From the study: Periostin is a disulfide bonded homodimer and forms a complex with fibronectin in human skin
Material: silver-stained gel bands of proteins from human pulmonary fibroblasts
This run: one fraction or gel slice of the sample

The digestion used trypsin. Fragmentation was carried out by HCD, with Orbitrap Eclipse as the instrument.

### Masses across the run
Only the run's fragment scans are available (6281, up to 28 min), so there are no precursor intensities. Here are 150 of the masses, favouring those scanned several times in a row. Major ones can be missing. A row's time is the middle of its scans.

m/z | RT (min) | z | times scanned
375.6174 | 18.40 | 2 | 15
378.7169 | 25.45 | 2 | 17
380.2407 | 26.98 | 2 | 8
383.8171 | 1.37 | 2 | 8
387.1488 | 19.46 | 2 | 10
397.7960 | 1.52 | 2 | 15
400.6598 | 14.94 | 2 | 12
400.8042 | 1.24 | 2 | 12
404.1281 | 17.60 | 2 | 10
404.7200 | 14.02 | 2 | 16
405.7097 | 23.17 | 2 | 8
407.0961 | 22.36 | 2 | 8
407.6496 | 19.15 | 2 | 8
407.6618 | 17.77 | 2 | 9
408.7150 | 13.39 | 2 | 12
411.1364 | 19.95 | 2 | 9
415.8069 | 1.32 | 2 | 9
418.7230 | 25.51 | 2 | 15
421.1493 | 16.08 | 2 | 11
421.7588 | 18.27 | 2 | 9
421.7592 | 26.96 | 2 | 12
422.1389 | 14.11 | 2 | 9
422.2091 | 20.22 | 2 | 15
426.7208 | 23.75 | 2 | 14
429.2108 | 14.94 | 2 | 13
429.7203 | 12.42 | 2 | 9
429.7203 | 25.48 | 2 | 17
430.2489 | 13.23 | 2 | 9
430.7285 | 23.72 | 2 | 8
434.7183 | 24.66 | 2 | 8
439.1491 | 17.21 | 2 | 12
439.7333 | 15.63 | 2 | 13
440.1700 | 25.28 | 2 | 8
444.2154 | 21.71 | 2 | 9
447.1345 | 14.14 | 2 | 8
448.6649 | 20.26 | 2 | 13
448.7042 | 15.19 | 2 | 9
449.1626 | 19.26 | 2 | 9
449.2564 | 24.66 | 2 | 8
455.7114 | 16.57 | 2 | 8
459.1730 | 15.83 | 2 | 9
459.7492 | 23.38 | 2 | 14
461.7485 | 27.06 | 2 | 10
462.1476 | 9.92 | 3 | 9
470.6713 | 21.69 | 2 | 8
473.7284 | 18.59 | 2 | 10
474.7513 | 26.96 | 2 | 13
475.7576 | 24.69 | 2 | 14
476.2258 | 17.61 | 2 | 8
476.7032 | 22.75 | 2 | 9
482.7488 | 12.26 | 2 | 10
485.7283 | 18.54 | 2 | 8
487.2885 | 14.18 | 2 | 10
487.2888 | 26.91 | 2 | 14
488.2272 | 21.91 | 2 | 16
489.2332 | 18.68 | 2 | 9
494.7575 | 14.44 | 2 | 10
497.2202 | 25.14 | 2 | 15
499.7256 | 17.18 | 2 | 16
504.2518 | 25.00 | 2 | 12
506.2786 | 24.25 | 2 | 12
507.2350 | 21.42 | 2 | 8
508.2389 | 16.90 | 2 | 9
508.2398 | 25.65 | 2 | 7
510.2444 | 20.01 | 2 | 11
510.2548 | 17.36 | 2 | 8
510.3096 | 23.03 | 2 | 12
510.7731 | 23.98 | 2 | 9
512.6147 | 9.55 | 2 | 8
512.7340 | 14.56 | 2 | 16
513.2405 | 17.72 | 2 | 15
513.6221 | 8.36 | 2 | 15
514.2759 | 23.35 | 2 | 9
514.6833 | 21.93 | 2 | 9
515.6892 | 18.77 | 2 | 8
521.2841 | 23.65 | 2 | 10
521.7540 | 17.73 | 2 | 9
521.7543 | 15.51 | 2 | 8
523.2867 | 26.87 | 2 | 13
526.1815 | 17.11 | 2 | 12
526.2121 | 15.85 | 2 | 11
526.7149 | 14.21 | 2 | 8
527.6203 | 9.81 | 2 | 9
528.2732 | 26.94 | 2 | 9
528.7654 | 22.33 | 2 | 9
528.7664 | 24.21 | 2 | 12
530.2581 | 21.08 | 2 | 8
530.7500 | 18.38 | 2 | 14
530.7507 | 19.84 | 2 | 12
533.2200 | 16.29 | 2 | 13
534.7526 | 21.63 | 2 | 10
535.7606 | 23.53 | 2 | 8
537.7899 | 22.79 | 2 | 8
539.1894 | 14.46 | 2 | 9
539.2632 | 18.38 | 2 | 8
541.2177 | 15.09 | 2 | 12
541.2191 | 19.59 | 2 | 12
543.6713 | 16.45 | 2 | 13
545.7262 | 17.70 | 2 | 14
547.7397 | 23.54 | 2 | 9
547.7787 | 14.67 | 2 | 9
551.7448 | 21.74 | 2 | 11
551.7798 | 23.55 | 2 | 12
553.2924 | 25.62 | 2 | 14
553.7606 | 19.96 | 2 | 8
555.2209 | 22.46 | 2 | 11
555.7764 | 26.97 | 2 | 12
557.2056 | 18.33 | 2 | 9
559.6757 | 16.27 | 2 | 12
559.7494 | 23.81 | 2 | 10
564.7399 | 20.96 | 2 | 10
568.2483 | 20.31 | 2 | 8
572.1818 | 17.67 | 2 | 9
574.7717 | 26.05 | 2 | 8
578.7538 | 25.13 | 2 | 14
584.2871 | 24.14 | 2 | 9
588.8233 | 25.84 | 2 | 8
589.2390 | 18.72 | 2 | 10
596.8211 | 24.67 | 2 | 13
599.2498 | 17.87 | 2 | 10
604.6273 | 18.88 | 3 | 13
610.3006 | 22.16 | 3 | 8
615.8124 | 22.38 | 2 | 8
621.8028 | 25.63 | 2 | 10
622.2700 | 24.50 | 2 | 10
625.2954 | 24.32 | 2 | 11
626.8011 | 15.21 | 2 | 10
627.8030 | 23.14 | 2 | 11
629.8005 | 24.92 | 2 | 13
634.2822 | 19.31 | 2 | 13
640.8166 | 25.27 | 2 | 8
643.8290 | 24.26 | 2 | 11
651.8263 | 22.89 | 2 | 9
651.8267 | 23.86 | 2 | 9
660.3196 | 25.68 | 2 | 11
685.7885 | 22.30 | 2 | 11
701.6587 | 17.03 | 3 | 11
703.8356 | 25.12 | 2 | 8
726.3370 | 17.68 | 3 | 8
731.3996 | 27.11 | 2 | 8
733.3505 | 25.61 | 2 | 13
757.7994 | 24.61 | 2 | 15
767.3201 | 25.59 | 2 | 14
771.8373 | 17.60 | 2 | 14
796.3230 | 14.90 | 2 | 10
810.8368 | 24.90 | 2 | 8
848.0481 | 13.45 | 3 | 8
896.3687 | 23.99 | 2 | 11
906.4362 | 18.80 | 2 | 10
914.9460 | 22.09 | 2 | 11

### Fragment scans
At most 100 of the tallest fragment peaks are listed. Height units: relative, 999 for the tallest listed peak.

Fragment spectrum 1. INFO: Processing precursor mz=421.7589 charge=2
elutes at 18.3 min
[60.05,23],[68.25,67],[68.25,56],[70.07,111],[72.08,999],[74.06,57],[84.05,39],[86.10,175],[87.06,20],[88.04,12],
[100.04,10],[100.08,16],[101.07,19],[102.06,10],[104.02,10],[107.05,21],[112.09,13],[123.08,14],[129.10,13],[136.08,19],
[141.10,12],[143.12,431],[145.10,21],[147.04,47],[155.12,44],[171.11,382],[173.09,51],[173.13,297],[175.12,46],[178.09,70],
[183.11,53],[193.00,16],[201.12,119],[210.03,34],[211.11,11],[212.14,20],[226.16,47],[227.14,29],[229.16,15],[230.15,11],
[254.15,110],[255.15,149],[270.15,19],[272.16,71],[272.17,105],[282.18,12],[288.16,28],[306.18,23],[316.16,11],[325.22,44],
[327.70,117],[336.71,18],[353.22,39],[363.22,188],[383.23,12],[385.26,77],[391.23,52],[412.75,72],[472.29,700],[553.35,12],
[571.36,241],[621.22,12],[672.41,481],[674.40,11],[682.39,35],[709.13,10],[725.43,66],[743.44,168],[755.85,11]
Plausible peptides: {"VATVSLPR": "99%"}
Source protein: Trypsin (P00761, Sus scrofa), a common contaminant
Fragment annotation:
m/z 60.05: imm S
m/z 70.07: imm P
m/z 72.08: imm V
m/z 74.06: imm T
m/z 86.10: imm L/I
m/z 112.09: imm R-NH3
m/z 143.12: a2+
m/z 145.10: int AT-CO
m/z 171.11: b2+
m/z 173.09: int AT
m/z 173.13: int TV-CO
m/z 175.12: y1+
m/z 183.11: int TV-H2O
m/z 201.12: int TV
m/z 254.15: b3-H2O+
m/z 255.15: y2-NH3+
m/z 270.15: int TVS-H2O
m/z 272.16: b3+
m/z 272.17: y2+
m/z 288.16: int TVS
m/z 327.70: y6-H2O++
m/z 336.71: y6++
m/z 353.22: b4-H2O+
m/z 363.22: y7-H2O++
m/z 385.26: y3+
m/z 412.75: precursor-H2O++
m/z 472.29: y4+
m/z 553.35: y5-H2O+
m/z 571.36: y5+
m/z 672.41: y6+
m/z 725.43: y7-H2O+
m/z 743.44: y7+

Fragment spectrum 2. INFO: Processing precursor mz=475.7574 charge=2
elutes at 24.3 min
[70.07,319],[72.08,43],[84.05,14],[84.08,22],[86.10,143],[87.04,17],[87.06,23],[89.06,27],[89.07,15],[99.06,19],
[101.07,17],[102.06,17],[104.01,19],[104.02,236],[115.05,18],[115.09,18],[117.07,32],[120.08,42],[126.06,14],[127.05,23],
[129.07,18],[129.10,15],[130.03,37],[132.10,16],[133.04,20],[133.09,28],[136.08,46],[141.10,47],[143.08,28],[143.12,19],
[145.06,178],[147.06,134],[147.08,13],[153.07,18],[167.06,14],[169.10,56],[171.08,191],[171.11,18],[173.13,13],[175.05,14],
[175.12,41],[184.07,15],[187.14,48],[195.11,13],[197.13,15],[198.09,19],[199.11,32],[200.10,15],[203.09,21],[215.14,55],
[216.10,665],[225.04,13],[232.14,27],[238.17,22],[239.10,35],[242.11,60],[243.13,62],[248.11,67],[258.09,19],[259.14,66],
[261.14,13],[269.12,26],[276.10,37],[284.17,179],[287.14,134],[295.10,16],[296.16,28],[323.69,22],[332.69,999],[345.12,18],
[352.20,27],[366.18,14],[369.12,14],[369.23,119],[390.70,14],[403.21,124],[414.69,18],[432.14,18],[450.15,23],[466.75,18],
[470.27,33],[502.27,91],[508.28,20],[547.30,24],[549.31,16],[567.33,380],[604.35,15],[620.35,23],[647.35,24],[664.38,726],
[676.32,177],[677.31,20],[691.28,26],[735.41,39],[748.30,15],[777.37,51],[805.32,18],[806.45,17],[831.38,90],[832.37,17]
Plausible peptides: {"SGAAPPTPPR": "99%"}
Source protein: Latent-transforming growth factor beta-binding protein 2 (LTBP2, Q14767)
Fragment annotation:
m/z 70.07: imm P
m/z 101.07: int GA-CO
m/z 115.09: int AA-CO
m/z 117.07: a2+
m/z 127.05: b2-H2O+
m/z 129.07: int GA
m/z 141.10: int AP-CO
m/z 143.08: int AA
m/z 145.06: b2+
m/z 169.10: int AP
m/z 171.11: int PT-CO
m/z 175.12: y1+
m/z 195.11: int PP
m/z 198.09: b3-H2O+
m/z 199.11: int PT
m/z 200.10: int GAA
m/z 216.10: b3+
m/z 259.14: a4+
m/z 269.12: b4-H2O+
m/z 284.17: y5++
m/z 287.14: b4+
m/z 296.16: int PPT
m/z 323.69: y6-H2O++
m/z 332.69: y6++
m/z 352.20: y3-NH3+
m/z 366.18: b5-H2O+
m/z 369.23: y3+
m/z 466.75: precursor-H2O++
m/z 470.27: y4+
m/z 549.31: y5-H2O+
m/z 567.33: y5+
m/z 647.35: y6-NH3+
m/z 664.38: y6+
m/z 735.41: y7+
m/z 806.45: y8+

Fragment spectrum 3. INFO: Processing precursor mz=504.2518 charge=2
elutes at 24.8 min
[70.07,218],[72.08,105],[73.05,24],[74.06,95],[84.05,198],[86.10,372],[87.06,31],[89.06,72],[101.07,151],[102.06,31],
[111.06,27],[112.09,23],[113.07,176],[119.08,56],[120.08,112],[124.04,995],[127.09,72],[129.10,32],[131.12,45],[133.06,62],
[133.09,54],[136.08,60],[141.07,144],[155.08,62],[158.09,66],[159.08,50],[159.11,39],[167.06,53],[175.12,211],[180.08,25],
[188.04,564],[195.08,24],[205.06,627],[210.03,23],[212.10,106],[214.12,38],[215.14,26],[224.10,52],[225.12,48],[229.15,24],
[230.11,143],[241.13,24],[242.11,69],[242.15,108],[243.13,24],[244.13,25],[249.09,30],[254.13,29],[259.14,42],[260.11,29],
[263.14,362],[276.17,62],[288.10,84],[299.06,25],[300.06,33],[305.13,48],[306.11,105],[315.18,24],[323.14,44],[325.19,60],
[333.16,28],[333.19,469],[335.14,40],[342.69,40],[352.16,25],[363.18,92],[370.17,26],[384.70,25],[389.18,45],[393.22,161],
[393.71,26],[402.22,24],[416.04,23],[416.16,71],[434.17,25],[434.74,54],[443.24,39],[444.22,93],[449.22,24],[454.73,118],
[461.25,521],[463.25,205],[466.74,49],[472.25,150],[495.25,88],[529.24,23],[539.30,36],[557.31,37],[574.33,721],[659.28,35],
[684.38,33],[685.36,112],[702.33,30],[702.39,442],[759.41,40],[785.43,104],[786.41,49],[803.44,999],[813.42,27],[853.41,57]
Plausible peptides: {"GM[+15.9949]TQLQGTR": "99%"}
Source protein: Collagen alpha-3(VI) chain (COL6A3, P12111)
Fragment annotation:
m/z 74.06: imm T
m/z 84.05: imm Q-NH3
m/z 86.10: imm L/I
m/z 101.07: imm Q
m/z 112.09: imm R-NH3
m/z 141.07: b2-CH4SO+
m/z 158.09: y1-NH3+
m/z 159.08: int GT
m/z 175.12: y1+
m/z 205.06: b2+
m/z 212.10: int TQ-H2O
m/z 230.11: int TQ
m/z 242.11: b3-CH4SO+
m/z 242.15: int QL
m/z 249.09: int M[+15.9949]T
m/z 259.14: y2-NH3+
m/z 276.17: y2+
m/z 288.10: b3-H2O+
m/z 306.11: b3+
m/z 315.18: y3-H2O+
m/z 333.19: y3+
m/z 342.69: y6-H2O++
m/z 370.17: b4-CH4SO+
m/z 393.22: y7-H2O++
m/z 393.71: y7-NH3++
m/z 402.22: y7++
m/z 416.16: b4-H2O+
m/z 434.17: b4+
m/z 443.24: y4-H2O+
m/z 444.22: y4-NH3+
m/z 461.25: y4+
m/z 466.74: y8-H2O++
m/z 472.25: precursor-CH4SO++
m/z 495.25: precursor-H2O++
m/z 529.24: b5-H2O+
m/z 557.31: y5-NH3+
m/z 574.33: y5+
m/z 684.38: y6-H2O+
m/z 685.36: y6-NH3+
m/z 702.39: y6+
m/z 785.43: y7-H2O+
m/z 786.41: y7-NH3+
m/z 803.44: y7+

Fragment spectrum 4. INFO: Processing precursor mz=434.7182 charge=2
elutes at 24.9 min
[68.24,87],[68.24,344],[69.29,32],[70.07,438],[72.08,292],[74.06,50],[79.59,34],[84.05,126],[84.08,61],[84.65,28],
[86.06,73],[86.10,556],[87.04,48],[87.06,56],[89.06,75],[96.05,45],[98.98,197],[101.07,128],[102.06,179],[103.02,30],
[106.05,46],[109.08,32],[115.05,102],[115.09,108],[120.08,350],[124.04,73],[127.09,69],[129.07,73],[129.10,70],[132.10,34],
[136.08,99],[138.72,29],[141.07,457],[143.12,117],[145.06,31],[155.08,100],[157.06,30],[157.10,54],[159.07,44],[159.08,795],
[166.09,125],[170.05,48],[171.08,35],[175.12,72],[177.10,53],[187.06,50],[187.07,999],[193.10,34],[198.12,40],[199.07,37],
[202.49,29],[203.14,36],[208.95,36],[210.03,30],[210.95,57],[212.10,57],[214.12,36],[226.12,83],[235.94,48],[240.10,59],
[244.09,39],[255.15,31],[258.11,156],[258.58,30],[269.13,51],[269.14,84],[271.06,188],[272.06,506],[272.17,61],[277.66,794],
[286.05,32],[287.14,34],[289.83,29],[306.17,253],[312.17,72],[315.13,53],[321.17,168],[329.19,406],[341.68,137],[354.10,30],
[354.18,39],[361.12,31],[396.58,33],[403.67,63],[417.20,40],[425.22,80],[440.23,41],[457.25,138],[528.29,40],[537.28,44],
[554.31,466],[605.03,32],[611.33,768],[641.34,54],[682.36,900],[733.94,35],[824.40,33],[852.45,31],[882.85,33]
Plausible peptides: {"GEAGPQGPR": "99%"}
Source protein: Collagen alpha-1(I) chain (COL1A1, P02452)
Fragment annotation:
m/z 70.07: imm P
m/z 84.05: imm E-H2O
m/z 101.07: imm Q
m/z 102.06: imm E
m/z 127.09: int GP-CO
m/z 129.07: int AG
m/z 155.08: int GP
m/z 159.08: a2+
m/z 175.12: y1+
m/z 187.07: b2+
m/z 198.12: int PQ-CO
m/z 226.12: int PQ
m/z 240.10: b3-H2O+
m/z 255.15: y2-NH3+
m/z 258.11: b3+
m/z 269.14: y5-NH3++
m/z 272.17: y2+
m/z 277.66: y5++
m/z 287.14: a4+
m/z 306.17: y6++
m/z 312.17: y3-NH3+
m/z 315.13: b4+
m/z 329.19: y3+
m/z 341.68: y7++
m/z 354.18: int AGPQ
m/z 440.23: y4-NH3+
m/z 457.25: y4+
m/z 537.28: y5-NH3+
m/z 554.31: y5+
m/z 611.33: y6+
m/z 682.36: y7+

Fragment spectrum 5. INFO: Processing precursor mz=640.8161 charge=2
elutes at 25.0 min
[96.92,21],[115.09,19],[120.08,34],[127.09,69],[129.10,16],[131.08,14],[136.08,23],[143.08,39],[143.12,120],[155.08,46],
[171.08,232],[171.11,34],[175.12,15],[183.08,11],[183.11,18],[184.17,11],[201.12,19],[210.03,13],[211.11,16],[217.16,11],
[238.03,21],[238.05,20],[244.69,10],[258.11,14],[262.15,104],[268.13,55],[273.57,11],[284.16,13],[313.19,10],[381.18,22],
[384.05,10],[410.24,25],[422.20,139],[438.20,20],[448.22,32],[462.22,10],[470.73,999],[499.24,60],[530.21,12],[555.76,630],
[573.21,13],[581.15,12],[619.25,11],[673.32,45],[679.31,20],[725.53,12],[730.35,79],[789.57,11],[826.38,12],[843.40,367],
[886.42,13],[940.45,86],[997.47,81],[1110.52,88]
Plausible peptides: {"GLP[+15.9949]GPP[+15.9949]GPQGESR": "90%"}
Source protein: Collagen alpha-1(XII) chain (COL12A1, Q99715)
Fragment annotation:
m/z 127.09: int GP-CO
m/z 143.08: int P[+15.9949]G-CO
m/z 143.12: a2+
m/z 155.08: int GP
m/z 171.08: int P[+15.9949]G
m/z 171.11: b2+
m/z 175.12: y1+
m/z 183.11: int PP[+15.9949]-CO
m/z 211.11: int PP[+15.9949]
m/z 262.15: y2+
m/z 268.13: int P[+15.9949]GP
m/z 284.16: b3+
m/z 381.18: int P[+15.9949]GPP[+15.9949]
m/z 422.20: y8++
m/z 438.20: int P[+15.9949]GPP[+15.9949]G
m/z 448.22: y4+
m/z 462.22: y9-NH3++
m/z 470.73: y9++
m/z 499.24: y10++
m/z 555.76: y11++
m/z 673.32: y6+
m/z 730.35: y7+
m/z 826.38: y8-NH3+
m/z 843.40: y8+
m/z 940.45: y9+
m/z 997.47: y10+
m/z 1110.52: y11+

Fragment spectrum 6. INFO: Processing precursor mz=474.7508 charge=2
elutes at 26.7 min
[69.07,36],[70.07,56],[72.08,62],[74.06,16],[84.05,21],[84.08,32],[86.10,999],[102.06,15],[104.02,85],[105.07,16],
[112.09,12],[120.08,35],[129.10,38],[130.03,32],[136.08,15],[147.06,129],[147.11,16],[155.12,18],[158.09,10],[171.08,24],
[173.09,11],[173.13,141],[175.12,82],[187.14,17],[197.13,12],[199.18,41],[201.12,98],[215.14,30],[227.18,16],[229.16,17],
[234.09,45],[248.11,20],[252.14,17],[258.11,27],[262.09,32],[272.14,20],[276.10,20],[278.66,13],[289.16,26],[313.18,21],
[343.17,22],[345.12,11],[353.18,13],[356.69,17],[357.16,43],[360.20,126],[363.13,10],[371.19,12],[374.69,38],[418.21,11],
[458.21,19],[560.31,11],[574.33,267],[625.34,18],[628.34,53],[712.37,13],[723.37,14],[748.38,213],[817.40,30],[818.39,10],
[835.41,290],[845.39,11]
Plausible peptides: {"ISC[+71.0371]TIANR": "90%"}
Source protein: Fibronectin (FN1, P02751)
Fragment annotation:
m/z 74.06: imm T
m/z 86.10: imm L/I
m/z 112.09: imm R-NH3
m/z 158.09: y1-NH3+
m/z 173.13: a2+
m/z 175.12: y1+
m/z 187.14: int TI-CO
m/z 197.13: int TI-H2O
m/z 201.12: b2+
m/z 215.14: int TI
m/z 234.09: int SC[+71.0371]-CO
m/z 248.11: int C[+71.0371]T-CO
m/z 262.09: int SC[+71.0371]
m/z 272.14: y2-NH3+
m/z 276.10: int C[+71.0371]T
m/z 278.66: y5-H2O++
m/z 289.16: y2+
m/z 343.17: y3-NH3+
m/z 345.12: int SC[+71.0371]T-H2O
m/z 357.16: b3-H2O+
m/z 360.20: y3+
m/z 363.13: int SC[+71.0371]T
m/z 374.69: y6++
m/z 418.21: y7++
m/z 458.21: b4-H2O+
m/z 574.33: y5+
m/z 748.38: y6+
m/z 817.40: y7-H2O+
m/z 835.41: y7+

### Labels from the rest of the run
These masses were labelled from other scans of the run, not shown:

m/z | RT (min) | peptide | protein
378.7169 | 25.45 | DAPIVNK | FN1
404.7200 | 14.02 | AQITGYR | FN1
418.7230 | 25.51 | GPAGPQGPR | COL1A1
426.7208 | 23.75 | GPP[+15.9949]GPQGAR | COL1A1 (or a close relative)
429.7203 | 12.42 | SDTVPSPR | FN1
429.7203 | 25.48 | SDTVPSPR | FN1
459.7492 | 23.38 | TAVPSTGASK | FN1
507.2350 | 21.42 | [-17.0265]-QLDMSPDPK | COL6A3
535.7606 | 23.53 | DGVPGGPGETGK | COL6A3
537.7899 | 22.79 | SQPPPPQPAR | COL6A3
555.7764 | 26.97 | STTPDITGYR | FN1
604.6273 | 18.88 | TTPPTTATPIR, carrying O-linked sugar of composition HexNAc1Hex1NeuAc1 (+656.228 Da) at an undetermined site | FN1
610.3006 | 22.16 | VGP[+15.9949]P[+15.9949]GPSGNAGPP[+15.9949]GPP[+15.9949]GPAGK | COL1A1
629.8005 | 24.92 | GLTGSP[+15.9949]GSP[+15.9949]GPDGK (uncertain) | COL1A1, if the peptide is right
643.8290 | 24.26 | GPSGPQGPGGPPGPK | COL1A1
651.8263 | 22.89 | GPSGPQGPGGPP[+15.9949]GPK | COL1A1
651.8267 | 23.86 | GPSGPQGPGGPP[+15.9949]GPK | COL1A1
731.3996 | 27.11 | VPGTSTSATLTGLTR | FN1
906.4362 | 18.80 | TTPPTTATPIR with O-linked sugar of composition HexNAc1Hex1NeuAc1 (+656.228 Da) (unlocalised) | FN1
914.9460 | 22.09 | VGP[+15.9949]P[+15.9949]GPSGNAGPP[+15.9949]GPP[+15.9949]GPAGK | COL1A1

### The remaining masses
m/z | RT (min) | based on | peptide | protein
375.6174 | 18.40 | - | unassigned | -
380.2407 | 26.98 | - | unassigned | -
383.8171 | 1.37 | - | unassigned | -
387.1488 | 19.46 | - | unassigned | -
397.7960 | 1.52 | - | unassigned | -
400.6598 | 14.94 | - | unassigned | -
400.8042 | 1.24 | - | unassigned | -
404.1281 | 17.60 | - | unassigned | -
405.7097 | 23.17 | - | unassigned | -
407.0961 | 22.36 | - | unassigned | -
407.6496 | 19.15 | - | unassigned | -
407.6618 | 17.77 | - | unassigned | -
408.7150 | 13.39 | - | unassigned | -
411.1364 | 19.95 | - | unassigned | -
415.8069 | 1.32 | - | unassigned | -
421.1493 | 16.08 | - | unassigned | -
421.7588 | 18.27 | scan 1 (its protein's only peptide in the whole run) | VATVSLPR | Trypsin (P00761) of Sus scrofa, a contaminant (rests on one peptide)
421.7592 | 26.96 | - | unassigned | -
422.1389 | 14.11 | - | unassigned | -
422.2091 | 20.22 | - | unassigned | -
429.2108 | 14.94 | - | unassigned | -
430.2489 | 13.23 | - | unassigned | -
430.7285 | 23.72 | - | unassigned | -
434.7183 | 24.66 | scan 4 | GEAGPQGPR | COL1A1
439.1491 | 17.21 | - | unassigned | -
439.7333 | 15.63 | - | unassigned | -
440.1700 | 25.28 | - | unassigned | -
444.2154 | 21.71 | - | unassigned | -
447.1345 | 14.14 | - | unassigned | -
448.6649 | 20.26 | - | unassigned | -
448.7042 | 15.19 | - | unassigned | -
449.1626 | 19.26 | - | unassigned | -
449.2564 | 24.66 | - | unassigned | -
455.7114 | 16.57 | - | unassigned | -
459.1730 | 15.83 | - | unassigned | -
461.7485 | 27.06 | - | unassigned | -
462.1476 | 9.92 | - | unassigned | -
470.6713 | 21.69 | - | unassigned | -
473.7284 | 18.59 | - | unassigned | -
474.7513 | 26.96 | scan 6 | ISC[+71.0371]TIANR | FN1
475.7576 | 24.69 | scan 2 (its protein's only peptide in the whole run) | SGAAPPTPPR | LTBP2 (rests on one peptide)
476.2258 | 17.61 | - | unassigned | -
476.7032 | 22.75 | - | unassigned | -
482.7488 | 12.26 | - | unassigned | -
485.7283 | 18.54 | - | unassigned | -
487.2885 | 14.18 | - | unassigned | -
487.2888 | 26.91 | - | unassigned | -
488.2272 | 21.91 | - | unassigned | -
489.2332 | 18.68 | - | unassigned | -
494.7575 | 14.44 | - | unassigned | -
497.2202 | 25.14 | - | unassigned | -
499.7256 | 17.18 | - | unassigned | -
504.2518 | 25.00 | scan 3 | GM[+15.9949]TQLQGTR | COL6A3
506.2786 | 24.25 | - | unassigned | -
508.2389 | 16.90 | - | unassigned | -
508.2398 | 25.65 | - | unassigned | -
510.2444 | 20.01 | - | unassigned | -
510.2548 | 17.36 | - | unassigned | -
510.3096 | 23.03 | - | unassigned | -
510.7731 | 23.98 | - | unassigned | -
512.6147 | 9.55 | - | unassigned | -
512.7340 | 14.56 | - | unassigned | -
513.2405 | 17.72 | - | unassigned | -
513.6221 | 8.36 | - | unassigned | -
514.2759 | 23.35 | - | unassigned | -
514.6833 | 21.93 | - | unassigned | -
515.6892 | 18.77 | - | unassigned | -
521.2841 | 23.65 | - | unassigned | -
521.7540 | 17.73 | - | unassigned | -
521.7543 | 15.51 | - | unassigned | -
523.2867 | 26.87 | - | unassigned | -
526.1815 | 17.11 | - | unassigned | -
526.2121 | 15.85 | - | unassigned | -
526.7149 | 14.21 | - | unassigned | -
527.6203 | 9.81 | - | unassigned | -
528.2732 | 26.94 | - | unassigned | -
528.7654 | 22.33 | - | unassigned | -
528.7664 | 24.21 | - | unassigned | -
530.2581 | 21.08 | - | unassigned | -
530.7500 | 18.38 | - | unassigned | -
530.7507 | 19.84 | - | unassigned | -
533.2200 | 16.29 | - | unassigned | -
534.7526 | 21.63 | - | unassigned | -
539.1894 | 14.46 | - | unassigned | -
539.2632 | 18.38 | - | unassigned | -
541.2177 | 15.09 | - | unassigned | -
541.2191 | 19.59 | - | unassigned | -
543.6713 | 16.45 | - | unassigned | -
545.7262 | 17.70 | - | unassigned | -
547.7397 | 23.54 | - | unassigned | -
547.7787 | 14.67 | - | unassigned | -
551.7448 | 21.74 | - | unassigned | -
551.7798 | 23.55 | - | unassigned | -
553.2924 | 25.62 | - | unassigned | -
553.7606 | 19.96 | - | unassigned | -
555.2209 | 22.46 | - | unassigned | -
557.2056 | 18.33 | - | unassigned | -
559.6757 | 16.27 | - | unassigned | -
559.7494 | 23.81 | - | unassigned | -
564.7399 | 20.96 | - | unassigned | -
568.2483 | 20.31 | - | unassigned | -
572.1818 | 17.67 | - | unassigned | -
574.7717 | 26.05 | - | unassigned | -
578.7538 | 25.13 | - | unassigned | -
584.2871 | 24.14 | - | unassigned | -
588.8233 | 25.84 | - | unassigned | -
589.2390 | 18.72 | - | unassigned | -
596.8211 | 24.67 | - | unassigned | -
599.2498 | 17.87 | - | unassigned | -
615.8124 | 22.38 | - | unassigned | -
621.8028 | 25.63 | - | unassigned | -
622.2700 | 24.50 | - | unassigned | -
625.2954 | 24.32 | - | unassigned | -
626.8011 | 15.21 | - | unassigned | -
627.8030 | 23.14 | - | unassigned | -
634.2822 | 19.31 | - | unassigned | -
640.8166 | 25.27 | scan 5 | GLP[+15.9949]GPP[+15.9949]GPQGESR | COL12A1
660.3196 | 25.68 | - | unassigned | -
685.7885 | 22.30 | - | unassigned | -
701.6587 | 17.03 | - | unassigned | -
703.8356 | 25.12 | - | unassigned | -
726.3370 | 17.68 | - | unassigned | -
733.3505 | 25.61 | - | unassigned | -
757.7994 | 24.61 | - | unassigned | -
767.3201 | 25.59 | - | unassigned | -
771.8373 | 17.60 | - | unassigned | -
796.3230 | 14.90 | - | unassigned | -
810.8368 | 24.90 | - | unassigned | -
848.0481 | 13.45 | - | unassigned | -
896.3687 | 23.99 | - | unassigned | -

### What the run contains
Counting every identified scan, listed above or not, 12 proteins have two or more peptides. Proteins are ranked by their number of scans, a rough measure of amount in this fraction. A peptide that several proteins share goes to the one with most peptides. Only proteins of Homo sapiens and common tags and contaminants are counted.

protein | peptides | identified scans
Fibronectin (FN1, P02751) | 28 | 137
Collagen alpha-1(I) chain (COL1A1, P02452) | 12 | 83
Collagen alpha-3(VI) chain (COL6A3, P12111) | 13 | 37
Collagen alpha-1(XII) chain (COL12A1, Q99715) | 5 | 13
Alpha-2-macroglobulin (A2M, Q7SIH1, Bos taurus), a common contaminant | 5 | 13
Albumin (ALB, P02769, Bos taurus), a common contaminant | 5 | 12
Inter-alpha-trypsin inhibitor heavy chain H2 (ITIH2, P19823) | 4 | 10
Alpha-2-HS-glycoprotein (AHSG, P12763, Bos taurus), a common contaminant | 4 | 8
Keratin, type I cytoskeletal 14 (KRT14, P02533) (or a close relative), a common contaminant | 2 | 4
Keratin, type II cytoskeletal 1 (KRT1, P04264), a common contaminant | 3 | 3
Albumin (ALB, P02768) | 2 | 3
Latent-transforming growth factor beta-binding protein 1 (LTBP1, Q14766) | 2 | 3